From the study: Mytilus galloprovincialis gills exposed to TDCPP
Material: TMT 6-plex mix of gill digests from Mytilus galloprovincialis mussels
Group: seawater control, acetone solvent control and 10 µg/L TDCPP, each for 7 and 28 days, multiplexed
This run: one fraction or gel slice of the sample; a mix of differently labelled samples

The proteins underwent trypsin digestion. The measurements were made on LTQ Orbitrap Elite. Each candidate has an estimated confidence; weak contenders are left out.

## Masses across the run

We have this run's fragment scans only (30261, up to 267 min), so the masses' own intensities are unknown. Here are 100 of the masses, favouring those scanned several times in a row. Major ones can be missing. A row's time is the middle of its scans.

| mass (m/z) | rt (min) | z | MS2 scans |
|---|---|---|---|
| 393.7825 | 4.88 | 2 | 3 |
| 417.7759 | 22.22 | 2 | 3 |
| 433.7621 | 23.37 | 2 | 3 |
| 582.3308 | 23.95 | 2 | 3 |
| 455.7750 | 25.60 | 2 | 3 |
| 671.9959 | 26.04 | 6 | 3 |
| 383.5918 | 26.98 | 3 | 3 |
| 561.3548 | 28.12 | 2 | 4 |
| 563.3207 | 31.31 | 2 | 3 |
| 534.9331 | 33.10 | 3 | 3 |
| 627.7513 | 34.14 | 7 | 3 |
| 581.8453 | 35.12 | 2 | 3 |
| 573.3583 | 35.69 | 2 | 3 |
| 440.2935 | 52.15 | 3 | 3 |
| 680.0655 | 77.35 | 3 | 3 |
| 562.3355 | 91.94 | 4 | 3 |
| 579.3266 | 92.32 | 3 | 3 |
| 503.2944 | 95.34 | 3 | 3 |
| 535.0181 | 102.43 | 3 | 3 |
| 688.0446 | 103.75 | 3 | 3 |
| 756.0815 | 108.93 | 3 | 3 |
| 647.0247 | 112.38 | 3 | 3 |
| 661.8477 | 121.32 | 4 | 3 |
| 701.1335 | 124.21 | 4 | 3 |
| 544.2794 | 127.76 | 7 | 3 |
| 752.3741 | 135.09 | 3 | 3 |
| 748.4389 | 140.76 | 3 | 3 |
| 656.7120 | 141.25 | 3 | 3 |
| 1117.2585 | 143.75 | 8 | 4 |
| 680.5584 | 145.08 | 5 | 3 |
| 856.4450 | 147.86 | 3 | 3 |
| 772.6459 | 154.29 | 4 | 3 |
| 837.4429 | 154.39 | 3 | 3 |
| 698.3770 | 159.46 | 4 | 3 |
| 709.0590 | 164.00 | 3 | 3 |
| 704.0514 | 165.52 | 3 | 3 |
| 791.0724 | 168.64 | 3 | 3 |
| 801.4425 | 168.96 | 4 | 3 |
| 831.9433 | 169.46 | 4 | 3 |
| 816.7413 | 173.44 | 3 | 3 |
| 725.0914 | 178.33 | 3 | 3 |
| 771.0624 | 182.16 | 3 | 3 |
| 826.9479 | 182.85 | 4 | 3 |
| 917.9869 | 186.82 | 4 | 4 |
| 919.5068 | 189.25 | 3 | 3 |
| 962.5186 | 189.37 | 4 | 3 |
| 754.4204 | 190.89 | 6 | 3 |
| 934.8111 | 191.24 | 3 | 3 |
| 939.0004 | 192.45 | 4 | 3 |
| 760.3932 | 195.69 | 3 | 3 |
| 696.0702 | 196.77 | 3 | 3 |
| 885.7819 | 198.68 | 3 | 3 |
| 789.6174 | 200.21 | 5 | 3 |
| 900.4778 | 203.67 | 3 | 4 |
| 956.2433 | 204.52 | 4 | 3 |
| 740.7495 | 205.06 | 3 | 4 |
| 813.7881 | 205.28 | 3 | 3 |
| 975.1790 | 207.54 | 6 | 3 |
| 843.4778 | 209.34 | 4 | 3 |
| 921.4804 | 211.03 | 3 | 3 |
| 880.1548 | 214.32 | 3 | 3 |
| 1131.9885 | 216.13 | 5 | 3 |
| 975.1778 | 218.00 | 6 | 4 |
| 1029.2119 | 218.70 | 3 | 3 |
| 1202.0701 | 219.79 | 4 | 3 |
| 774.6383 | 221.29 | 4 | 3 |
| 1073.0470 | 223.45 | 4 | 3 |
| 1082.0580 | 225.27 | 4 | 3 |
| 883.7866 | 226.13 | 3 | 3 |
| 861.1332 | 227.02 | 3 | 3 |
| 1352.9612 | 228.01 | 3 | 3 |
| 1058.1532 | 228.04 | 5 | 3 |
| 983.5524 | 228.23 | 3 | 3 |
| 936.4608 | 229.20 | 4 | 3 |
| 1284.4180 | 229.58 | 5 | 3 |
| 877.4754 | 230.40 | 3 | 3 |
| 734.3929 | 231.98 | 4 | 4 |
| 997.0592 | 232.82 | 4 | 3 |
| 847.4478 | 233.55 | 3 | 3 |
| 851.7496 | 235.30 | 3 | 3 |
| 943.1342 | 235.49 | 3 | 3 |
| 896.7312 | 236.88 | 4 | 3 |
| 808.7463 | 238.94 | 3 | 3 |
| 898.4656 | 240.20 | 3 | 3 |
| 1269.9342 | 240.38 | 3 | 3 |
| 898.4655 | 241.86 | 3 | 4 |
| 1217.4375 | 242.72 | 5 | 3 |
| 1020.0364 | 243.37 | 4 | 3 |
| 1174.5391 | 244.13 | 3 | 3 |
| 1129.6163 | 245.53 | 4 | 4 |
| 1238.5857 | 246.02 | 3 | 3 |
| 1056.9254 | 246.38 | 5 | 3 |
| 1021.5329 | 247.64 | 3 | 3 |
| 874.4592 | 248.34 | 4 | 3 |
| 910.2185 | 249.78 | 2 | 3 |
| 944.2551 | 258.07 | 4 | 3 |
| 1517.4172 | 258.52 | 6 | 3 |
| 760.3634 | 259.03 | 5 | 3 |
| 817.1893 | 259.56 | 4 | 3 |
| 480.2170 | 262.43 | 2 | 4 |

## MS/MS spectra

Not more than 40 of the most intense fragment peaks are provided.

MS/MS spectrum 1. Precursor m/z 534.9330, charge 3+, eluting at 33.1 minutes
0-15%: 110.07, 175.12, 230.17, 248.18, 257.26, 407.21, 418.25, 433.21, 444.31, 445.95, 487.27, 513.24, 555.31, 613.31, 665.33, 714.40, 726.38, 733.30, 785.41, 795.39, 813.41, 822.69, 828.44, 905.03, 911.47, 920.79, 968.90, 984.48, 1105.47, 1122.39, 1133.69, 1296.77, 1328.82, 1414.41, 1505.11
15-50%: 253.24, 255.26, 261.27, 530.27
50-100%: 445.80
Rank 1: (+229.16)-TSHGGGSIM(+15.99)PGGGSR
Posterior probability: 99%
Annotated peaks: y1 +R (175.12), y5 (433.21), y6 +P (530.27), b2 +(+229.16)-TS (418.25), b3 +H (555.31), b6 +GGG (726.38), b7 +S (813.41), b7++ (407.21), y6-NH3 (513.24), y7-CH4SO (613.31), y12-CH4SO (984.48), b7-H2O (795.39), a7 (785.41), immonium H (110.07), tag ion (230.17)

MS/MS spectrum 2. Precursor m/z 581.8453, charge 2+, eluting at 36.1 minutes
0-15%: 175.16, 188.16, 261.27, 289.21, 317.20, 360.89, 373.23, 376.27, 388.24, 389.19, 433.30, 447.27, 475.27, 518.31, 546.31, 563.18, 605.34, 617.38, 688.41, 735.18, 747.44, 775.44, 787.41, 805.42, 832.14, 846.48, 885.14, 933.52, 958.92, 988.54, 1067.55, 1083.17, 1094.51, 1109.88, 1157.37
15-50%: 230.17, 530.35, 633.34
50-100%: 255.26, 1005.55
Rank 1: (+229.16)-SASASPGK(+229.16)
Posterior probability: 99%
Annotated peaks: y1 +K(+229.16) (376.27), y2 +G (433.30), y3 +P (530.35), y4 +S (617.38), y5 +A (688.41), y6 +S (775.44), y7 +A (846.48), b1 +(+229.16)-S (317.20), b2 +A (388.24), b3 +S (475.27), b4 +A (546.31), b5 +S (633.34), b7 +PG (787.41), a1 (289.21), a3 (447.27), a4 (518.31), a5 (605.34), tag ion (230.17)

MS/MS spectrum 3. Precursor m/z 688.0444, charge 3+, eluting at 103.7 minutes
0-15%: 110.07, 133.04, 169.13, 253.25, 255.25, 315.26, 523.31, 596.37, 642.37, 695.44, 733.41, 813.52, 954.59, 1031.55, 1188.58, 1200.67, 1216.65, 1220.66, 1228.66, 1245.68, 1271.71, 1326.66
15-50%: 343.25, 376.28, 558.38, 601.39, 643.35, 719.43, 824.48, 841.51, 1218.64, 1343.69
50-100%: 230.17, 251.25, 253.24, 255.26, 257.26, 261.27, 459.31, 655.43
Rank 1: (+229.16)-RINVELC(+57.02)NDPVM(+15.99)K(+229.16)
Posterior probability: 99%
Annotated peaks: y1 +K(+229.16) (376.28), y2 +M(+15.99) (523.31), y4 +PV (719.43), b5 (841.51), b6 +L (954.59), b8 +C(+57.02)N (1228.66), b9 +D (1343.69), y2-CH4SO (459.31), y3-CH4SO (558.38), y4-CH4SO (655.43), b3-NH3 (596.37), b4-NH3 (695.44), b5-NH3 (824.48), b9-NH3 (1326.66), a5 (813.52), a8 (1200.67), immonium C(cam) (133.04), tag ion (230.17)

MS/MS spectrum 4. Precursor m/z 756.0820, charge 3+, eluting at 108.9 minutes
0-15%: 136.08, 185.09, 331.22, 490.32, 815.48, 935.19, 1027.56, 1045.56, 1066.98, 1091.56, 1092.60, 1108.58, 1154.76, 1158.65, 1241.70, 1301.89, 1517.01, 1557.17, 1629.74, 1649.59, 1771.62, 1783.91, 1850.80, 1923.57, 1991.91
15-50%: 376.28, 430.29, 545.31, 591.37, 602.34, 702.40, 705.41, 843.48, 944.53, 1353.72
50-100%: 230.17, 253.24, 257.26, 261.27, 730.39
Rank 1: (+229.16)-TVN(+0.98)GQITTITSNTNTNK(+229.16)
Posterior probability: 99%
Annotated peaks: y1 +K(+229.16) (376.28), y2 +N (490.32), y3 +T (591.37), y4 +N (705.41), y8 (1108.58), b1 +(+229.16)-T (331.22), b2 +V (430.29), b3 +N(+0.98) (545.31), b4 +G (602.34), b5 +Q (730.39), b6 +I (843.48), b7 +T (944.53), b8 +T (1045.56), b9 +I (1158.65), y8-NH3 (1091.56), b8-H2O (1027.56), b10-H2O (1241.70), a5 (702.40), a6 (815.48), tag ion (230.17)

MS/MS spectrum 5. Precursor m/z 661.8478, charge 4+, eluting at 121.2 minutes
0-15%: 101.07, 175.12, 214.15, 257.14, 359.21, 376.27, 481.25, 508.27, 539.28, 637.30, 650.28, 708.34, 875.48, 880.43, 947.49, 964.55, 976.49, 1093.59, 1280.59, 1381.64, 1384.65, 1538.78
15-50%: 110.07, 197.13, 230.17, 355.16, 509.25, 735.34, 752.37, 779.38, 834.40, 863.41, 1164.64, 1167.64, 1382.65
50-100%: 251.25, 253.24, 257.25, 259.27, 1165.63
Rank 1: QLFHPEQLITGK(+229.16)EDAANNYAR
Posterior probability: 90%
Annotated peaks: y1 +R (175.12), y5 (637.30), y6 +A (708.34), y7 +A (779.38), y12 (1538.78), b6 (752.37), b7 +Q (880.43), b4-H2O (508.27), b4-NH3 (509.25), b6-NH3 (735.34), b7-NH3 (863.41), b8-NH3 (976.49), a1 (101.07), a2 (214.15), internal PEQ (355.16), immonium H (110.07), tag ion (230.17)

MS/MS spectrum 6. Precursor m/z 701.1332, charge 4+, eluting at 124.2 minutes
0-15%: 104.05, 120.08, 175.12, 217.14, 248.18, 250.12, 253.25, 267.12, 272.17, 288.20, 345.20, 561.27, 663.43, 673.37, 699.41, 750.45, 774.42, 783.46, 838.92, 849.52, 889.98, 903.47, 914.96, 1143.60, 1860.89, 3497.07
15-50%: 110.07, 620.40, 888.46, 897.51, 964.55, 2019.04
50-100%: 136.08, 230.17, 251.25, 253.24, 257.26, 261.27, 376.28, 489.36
Rank 1: (+229.16)-DSEYK(+229.16)GPRDEGIVNYMIK(+229.16)
Posterior probability: 90%
Annotated peaks: y1 +K(+229.16) (376.28), y2 +I (489.36), y3 +M (620.40), y4 +Y (783.46), y5 +N (897.51), b1 +(+229.16)-D (345.20), b3 +SE (561.27), b12++ (903.47), b14 +VN (2019.04), immonium M (104.05), immonium Y (136.08), tag ion (230.17)

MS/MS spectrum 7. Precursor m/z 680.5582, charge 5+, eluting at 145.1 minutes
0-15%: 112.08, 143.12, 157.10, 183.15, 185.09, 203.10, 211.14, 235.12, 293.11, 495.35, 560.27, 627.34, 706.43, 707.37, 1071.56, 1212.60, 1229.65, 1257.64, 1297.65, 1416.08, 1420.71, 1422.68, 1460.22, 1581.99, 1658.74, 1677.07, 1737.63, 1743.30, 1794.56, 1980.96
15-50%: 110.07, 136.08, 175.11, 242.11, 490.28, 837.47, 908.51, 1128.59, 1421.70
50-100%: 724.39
Rank 1: (+229.16)-TTGIVLDSGDGVSHTVPIYEGYALPHAIMR
Posterior probability: 90%
Annotated peaks: y4 (490.28), y5 +H (627.34), y6 +P (724.39), y7 +L (837.47), y8 +A (908.51), y9 +Y (1071.56), y10 +G (1128.59), y11 +E (1257.64), y12 +Y (1420.71), y6-NH3 (707.37), internal GV (157.10), internal PI-CO (183.15), internal PI (211.14), internal PH (235.12), internal YE (293.11), internal PIYEG (560.27), immonium H (110.07), immonium Y (136.08), y12 13C (1421.70)

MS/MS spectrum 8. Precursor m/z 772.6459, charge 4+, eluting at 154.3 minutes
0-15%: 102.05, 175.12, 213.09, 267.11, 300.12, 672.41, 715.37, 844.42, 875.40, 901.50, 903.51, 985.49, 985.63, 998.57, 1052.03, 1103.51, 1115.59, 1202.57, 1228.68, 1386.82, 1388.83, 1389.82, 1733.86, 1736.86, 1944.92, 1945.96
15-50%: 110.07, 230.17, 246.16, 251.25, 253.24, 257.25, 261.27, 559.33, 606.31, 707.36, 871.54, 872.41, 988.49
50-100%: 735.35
Rank 1: (+229.16)-FNDEHIPDSPFK(+229.16)VDIC(+57.02)PSIGDAR
Posterior probability: 99%
Annotated peaks: y1 +R (175.12), y2 +A (246.16), y7 (715.37), y8 +C(+57.02) (875.40), y9 +I (988.49), y10 +D (1103.51), y11 +V (1202.57), y17++ (1052.03), b3 +(+229.16)-FND (606.31), b4 +E (735.35), b5 +H (872.41), b6 +I (985.49), a4 (707.36), a5 (844.42), internal PD (213.09), internal EH (267.11), internal PDS (300.12), internal PDSPFK(+229.16) (901.50), immonium E (102.05), immonium H (110.07), tag ion (230.17)

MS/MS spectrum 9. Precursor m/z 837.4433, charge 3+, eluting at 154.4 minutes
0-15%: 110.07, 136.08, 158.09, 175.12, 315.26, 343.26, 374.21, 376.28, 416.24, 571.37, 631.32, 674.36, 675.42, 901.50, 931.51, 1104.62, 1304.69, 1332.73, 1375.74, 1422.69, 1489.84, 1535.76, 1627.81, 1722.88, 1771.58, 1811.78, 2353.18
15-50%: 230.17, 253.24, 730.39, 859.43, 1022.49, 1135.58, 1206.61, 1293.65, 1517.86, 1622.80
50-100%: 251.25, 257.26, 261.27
Rank 1: (+229.16)-ADK(+229.16)DSLESALYEVQEQAR
Posterior probability: 99%
Annotated peaks: y1 +R (175.12), y3 +QA (374.21), y5 +QE (631.32), y6 +V (730.39), y7 +E (859.43), y8 +Y (1022.49), y9 +L (1135.58), y10 +A (1206.61), y11 +S (1293.65), y12 +E (1422.69), y13 +L (1535.76), y14 +S (1622.80), b2 +(+229.16)-AD (416.24), b9 (1375.74), y1-NH3 (158.09), b13-H2O++ (931.51), immonium Y (136.08), tag ion (230.17)

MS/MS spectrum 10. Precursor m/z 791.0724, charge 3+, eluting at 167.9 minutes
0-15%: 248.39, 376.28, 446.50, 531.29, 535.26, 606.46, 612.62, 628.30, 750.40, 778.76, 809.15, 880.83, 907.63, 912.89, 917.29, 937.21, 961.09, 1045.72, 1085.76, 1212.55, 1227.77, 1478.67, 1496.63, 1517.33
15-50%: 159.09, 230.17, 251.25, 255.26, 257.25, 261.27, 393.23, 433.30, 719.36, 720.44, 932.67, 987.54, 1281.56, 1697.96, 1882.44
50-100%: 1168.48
Rank 1: (+229.16)-YPGGDC(+57.02)SSDIWLASTVGK(+229.16)
Posterior probability: 90%
Annotated peaks: y1 +K(+229.16) (376.28), y2 +G (433.30), y5 +STV (720.44), b1 +(+229.16)-Y (393.23), b5 (719.36), b9 (1168.48), b10 +I (1281.56), immonium W (159.09), tag ion (230.17)

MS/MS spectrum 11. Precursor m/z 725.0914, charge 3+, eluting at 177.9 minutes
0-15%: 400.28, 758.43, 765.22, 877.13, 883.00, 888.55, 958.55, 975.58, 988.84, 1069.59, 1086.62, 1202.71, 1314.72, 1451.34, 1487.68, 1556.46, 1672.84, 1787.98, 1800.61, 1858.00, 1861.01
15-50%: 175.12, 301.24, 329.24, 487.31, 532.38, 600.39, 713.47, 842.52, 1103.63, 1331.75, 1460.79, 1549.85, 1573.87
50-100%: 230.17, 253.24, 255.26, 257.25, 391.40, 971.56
Rank 1: (+229.16)-VASILEEVQSLQDK(+229.16)R
Posterior probability: 99%
Annotated peaks: y1 +R (175.12), y2 +K(+229.16) (532.38), y5 +LQD (888.55), y6 +S (975.58), y7 +Q (1103.63), y8 +V (1202.71), y9 +E (1331.75), y10 +E (1460.79), y11 +L (1573.87), b1 +(+229.16)-V (329.24), b2 +A (400.28), b3 +S (487.31), b4 +I (600.39), b5 +L (713.47), b6 +E (842.52), b7 +E (971.56), y4-NH3 (758.43), y6-NH3 (958.55), y7-NH3 (1086.62), y9-NH3 (1314.72), a1 (301.24), tag ion (230.17)

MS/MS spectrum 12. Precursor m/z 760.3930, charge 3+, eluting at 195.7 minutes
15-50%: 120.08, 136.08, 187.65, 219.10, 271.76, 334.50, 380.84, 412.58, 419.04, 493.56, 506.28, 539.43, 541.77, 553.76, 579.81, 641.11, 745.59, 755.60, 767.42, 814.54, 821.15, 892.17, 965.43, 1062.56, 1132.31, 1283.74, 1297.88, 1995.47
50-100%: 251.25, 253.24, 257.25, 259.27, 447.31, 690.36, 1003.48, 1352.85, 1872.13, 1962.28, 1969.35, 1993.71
Rank 1: (+229.16)-EFPSPTDFYENYIAK(+229.16)
Posterior probability: 90%
Annotated peaks: y2 +AK(+229.16) (447.31), b2 +(+229.16)-EF (506.28), b4 +PS (690.36), b7 +PTD (1003.48), immonium F (120.08), immonium Y (136.08)

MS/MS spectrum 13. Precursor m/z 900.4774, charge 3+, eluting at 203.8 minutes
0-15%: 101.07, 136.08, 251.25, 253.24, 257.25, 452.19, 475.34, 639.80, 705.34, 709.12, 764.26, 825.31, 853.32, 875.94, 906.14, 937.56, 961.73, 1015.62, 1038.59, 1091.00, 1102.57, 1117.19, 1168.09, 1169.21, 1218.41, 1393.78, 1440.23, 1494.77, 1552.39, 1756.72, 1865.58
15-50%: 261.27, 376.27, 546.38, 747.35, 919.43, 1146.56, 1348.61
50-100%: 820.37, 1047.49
Rank 1: (+229.16)-WSSDDVQVSDISLTDYIAVK(+229.16)
Posterior probability: 99%
Annotated peaks: y1 +K(+229.16) (376.27), y2 +V (475.34), y3 +A (546.38), y6 +DYI (937.56), y7 +T (1038.59), b4 (705.34), b5 +D (820.37), b6 +V (919.43), b7 +Q (1047.49), b8 +V (1146.56), b10 +SD (1348.61), immonium Q (101.07), immonium Y (136.08)

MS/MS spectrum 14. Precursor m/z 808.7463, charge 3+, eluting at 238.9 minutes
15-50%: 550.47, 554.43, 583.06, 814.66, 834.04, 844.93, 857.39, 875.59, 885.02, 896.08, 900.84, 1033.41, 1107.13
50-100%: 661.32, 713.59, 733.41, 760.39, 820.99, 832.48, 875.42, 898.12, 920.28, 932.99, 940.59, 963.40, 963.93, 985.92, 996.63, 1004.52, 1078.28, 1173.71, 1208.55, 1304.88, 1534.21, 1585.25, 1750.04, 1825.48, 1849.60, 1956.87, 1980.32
Rank 1: (+229.16)-ELNFVGDVIDAFDVGSDQVR
Posterior probability: 90%
Annotated peaks: y6 (661.32), y7 +V (760.39), y8 +D (875.42), y11 +DAF (1208.55), b4 (733.41), b5 +V (832.48), b7 +GD (1004.52)

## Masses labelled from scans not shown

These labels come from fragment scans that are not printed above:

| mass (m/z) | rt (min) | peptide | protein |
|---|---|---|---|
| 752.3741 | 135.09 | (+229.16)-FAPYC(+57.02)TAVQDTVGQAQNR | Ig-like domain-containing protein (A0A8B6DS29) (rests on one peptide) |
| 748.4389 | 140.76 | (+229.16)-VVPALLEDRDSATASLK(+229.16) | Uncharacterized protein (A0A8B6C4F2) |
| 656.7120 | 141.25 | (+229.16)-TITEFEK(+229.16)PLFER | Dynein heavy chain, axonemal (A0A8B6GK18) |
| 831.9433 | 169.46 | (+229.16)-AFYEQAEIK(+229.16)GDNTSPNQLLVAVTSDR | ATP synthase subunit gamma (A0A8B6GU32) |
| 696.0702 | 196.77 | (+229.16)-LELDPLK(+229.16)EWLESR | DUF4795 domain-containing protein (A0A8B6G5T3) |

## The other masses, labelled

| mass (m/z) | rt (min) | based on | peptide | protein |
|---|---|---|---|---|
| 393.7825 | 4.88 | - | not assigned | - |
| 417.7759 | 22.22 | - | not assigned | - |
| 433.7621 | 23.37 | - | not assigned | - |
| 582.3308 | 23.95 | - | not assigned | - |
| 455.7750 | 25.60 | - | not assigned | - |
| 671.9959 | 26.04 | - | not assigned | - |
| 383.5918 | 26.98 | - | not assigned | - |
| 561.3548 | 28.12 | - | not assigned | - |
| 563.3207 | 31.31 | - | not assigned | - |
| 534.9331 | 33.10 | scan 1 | (+229.16)-TSHGGGSIM(+15.99)PGGGSR | Uncharacterized protein (A0A8B6HIV7) |
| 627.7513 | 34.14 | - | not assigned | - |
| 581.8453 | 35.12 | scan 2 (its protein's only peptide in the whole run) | (+229.16)-SASASPGK(+229.16) | DUF5641 domain-containing protein (A0A8B6CWU1) (rests on one peptide) |
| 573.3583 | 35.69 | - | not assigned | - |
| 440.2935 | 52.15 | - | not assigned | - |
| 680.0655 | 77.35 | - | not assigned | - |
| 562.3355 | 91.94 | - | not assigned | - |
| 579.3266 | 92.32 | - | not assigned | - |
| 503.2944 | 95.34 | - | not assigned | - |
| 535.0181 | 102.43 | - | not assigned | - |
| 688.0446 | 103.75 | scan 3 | (+229.16)-RINVELC(+57.02)NDPVM(+15.99)K(+229.16) | Tektin (A0A8B6HQ37) |
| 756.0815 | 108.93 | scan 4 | (+229.16)-TVN(+0.98)GQITTITSNTNTNK(+229.16) | Hemicentin (A0A8B6HCL2) |
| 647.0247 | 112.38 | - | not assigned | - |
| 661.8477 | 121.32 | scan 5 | QLFHPEQLITGK(+229.16)EDAANNYAR | Tubulin alpha chain (A0A8B6G8A7) |
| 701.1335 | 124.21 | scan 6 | (+229.16)-DSEYK(+229.16)GPRDEGIVNYMIK(+229.16) | Protein disulfide-isomerase (A0A8B6BL85) |
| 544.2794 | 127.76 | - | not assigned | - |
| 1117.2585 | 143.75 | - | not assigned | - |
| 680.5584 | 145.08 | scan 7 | (+229.16)-TTGIVLDSGDGVSHTVPIYEGYALPHAIMR | Actin (A0A8B6GYR0) |
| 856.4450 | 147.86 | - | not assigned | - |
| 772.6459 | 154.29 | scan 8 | (+229.16)-FNDEHIPDSPFK(+229.16)VDIC(+57.02)PSIGDAR | Calponin-homology (CH) domain-containing protein (A0A8B6CDM1) |
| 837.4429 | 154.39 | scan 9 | (+229.16)-ADK(+229.16)DSLESALYEVQEQAR | Rootletin (A0A8B6DTX0) |
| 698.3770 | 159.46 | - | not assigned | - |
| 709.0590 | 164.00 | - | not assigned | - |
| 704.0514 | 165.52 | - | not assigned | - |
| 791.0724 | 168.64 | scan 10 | (+229.16)-YPGGDC(+57.02)SSDIWLASTVGK(+229.16) | Selenium-binding protein 1 (A0A8B6CP85) |
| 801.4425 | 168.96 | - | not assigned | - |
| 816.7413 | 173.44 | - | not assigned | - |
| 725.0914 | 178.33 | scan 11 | (+229.16)-VASILEEVQSLQDK(+229.16)R | Dolichyl-diphosphooligosaccharide--protein glycosyltransferase subunit 1 (A0A8B6DCU4) |
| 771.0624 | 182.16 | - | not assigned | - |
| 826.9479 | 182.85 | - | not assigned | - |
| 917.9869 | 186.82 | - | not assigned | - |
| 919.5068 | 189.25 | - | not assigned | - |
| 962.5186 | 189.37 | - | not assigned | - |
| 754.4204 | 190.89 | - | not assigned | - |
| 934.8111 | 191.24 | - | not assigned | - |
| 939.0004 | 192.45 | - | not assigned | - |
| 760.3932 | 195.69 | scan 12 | (+229.16)-EFPSPTDFYENYIAK(+229.16) | Lysine-specific demethylase 8 (A0A8B6EKY0) |
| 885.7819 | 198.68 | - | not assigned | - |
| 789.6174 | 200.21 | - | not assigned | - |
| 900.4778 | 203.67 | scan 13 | (+229.16)-WSSDDVQVSDISLTDYIAVK(+229.16) | Small subunit ribosomal protein S5e (A0A8B6CES0) |
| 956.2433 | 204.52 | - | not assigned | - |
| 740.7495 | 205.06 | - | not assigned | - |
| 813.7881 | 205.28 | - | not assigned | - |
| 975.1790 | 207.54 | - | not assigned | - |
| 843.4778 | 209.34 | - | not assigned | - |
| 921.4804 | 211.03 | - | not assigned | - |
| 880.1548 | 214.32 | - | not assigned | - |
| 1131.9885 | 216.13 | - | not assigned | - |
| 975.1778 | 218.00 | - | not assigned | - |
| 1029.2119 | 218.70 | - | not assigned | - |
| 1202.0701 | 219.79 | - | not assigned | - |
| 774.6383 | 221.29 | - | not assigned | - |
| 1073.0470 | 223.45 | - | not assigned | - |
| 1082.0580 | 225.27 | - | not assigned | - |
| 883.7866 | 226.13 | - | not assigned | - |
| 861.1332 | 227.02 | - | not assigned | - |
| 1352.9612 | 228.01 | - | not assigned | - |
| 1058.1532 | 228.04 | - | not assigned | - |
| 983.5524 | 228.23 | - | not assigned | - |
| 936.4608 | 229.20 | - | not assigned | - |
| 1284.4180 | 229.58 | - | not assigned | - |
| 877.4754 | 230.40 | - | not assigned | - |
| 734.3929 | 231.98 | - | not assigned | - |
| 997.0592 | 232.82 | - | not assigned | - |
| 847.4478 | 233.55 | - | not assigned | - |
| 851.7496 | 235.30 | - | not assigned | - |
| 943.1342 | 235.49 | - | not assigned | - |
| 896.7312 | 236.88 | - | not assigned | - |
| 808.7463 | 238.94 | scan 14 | (+229.16)-ELNFVGDVIDAFDVGSDQVR | VWFA domain-containing protein (A0A8B6ELM7) |
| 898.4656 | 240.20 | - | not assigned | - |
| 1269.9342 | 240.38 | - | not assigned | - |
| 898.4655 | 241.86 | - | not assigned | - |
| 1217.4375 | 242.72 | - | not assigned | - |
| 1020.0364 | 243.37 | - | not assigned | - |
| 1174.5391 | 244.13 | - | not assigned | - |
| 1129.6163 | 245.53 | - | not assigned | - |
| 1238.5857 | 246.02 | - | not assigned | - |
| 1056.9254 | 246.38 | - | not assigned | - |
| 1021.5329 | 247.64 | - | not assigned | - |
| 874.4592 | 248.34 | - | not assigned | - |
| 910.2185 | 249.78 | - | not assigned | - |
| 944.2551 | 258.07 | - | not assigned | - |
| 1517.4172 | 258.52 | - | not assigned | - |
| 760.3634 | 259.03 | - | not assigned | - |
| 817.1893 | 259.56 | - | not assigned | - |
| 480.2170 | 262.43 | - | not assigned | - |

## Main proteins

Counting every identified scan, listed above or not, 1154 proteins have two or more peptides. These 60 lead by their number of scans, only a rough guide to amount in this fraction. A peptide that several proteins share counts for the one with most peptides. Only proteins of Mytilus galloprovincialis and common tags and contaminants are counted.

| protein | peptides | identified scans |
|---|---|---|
| Actin (MGAL_10B092169A, A0A8B6GYR0) | 36 | 93 |
| Tubulin alpha chain (MGAL_10B003789, A0A8B6G8A7) | 35 | 70 |
| Tubulin beta chain (MGAL_10B061204, A0A8B6FTF9) | 27 | 56 |
| Rootletin (MGAL_10B030738, A0A8B6DTX0) | 42 | 50 |
| Uncharacterized protein (MGAL_10B077567, A0A8B6HIV7) | 32 | 49 |
| Dynein heavy chain, axonemal (MGAL_10B085544, A0A8B6FT09) | 37 | 42 |
| Spectrin alpha (MGAL_10B045158, A0A8B6D980) | 34 | 40 |
| Dynein heavy chain, axonemal (MGAL_10B063050, A0A8B6DPS1) | 36 | 39 |
| Calponin-homology (CH) domain-containing protein (MGAL_10B092334B, A0A8B6CDM1) | 31 | 37 |
| Myosin heavy chain (MGAL_10B062845, A0A8B6EPW8) | 30 | 37 |
| Creatine kinase (MGAL_10B039074, A0A8B6G3F1) | 19 | 35 |
| ATP synthase subunit alpha (MGAL_10B056553, A0A8B6CRC1) | 21 | 34 |
| Major vault protein (MGAL_10B062589, A0A8B6C847) | 25 | 33 |
| Collagen, type VI, alpha (MGAL_10B022863, A0A8B6H779) | 27 | 32 |
| Thymosin beta (MGAL_10B004180, A0A8B6DFA7) | 24 | 31 |
| Endoplasmic reticulum chaperone BIP (MGAL_10B043700, A0A8B6DZ82) | 21 | 30 |
| Tektin (MGAL_10B026084, A0A8B6GHQ1) | 19 | 27 |
| Protein disulfide-isomerase (MGAL_10B011470, A0A8B6EJ02) | 16 | 26 |
| Glyceraldehyde-3-phosphate dehydrogenase (MGAL_10B004219, A0A8B6DZ81) | 13 | 24 |
| Putative C1q domain containing protein MgC1q6 (MgC1q6, F0V443) | 9 | 24 |
| Uncharacterized protein (MGAL_10B067132, A0A8B6CIF8) | 17 | 23 |
| Isocitrate dehydrogenase [NADP] (I1VYX4) | 17 | 22 |
| Heat shock protein 90 (hsp90-2, C0Z203) | 16 | 22 |
| Heat shock 70kDa protein 1/8 (MGAL_10B072421, A0A8B6E734) | 15 | 22 |
| Tektin (MGAL_10B037938, A0A8B6HQ37) | 14 | 22 |
| Myosin heavy chain (MHC, Q9U0S7) | 20 | 21 |
| SCO-spondin (MGAL_10B040589, A0A8B6DPQ0) | 17 | 20 |
| Heat shock protein 90kDa beta (MGAL_10B072105, A0A8B6BR27) | 14 | 20 |
| Transglutaminase-like domain-containing protein (MGAL_10B086807, A0A8B6H439) | 16 | 19 |
| EF-hand domain-containing family member C2 (MGAL_10B086786, A0A8B6FB46) | 15 | 19 |
| Histone H2B (H2B, Q6WV89) | 11 | 19 |
| IF rod domain-containing protein (MGAL_10B045472, A0A8B6FYZ0) | 16 | 18 |
| Paramyosin (O96064) | 15 | 18 |
| Link domain-containing protein (MGAL_10B058414, A0A8B6BRW7) | 15 | 18 |
| Mitochondria-eating protein (MGAL_10B062351, A0A8B6E895) | 14 | 18 |
| EF-hand domain-containing protein (MGAL_10B074860, A0A8B6GHU1) | 14 | 18 |
| Protein disulfide-isomerase (MGAL_10B041861, A0A8B6G1S8) | 13 | 18 |
| Tektin (MGAL_10B089700, A0A8B6FPY5) | 16 | 17 |
| Heterogeneous nuclear ribonucleoprotein R (MGAL_10B033442, A0A8B6EPK5) | 15 | 17 |
| Tropomyosin (P91958) | 13 | 17 |
| Clathrin heavy chain (MGAL_10B026917, A0A8B6GYC9) | 13 | 17 |
| Radixin (MGAL_10B004859, A0A8B6D723) | 13 | 17 |
| Adenosylhomocysteinase (MGAL_10B091492, A0A8B6DSL8) | 13 | 17 |
| Tektin (MGAL_10B039022, A0A8B6CY60) | 12 | 17 |
| ATP synthase subunit beta (MGAL_10B034457, A0A8B6H7T7) | 10 | 17 |
| Alpha-1,4 glucan phosphorylase (MGAL_10B047227, A0A8B6CW94) | 16 | 16 |
| T-complex protein 1 subunit gamma (MGAL_10B045518, A0A8B6E7D7) | 16 | 16 |
| Hemicentin (MGAL_10B052986, A0A8B6GHQ6) | 13 | 15 |
| Elongation factor 2 (MGAL_10B026869, A0A8B6EYD8) | 13 | 15 |
| Elongation factor 1-alpha (EF1-alpha, Q6BD10) | 13 | 15 |
| Histone H2A (MGAL_10B000810, A0A8B6F4A1) | 13 | 15 |
| Hemicentin (MGAL_10B039176, A0A8B6HCL2) | 12 | 15 |
| Fibrillin 1 (MGAL_10B036187, A0A8B6GUZ8) | 12 | 15 |
| Uncharacterized protein (MGAL_10B048345, A0A8B6EE40) | 11 | 15 |
| 14-3-3 protein epsilon (MGAL_10B038779, A0A8B6GKK5) | 9 | 15 |
| Antigen KI-67 (MGAL_10B066930, A0A8B6CXX8) | 14 | 14 |
| Sulfhydryl light chain (MGAL_10B062531, A0A8B6FVU8) | 11 | 14 |
| Plastin-3 (MGAL_10B016256, A0A8B6C763) | 10 | 14 |
| Malate dehydrogenase (MGAL_10B049307, Q3S892) | 10 | 14 |
| Peptidyl-prolyl cis-trans isomerase (MGAL_10B026660, A0A8B6BIH5) | 10 | 14 |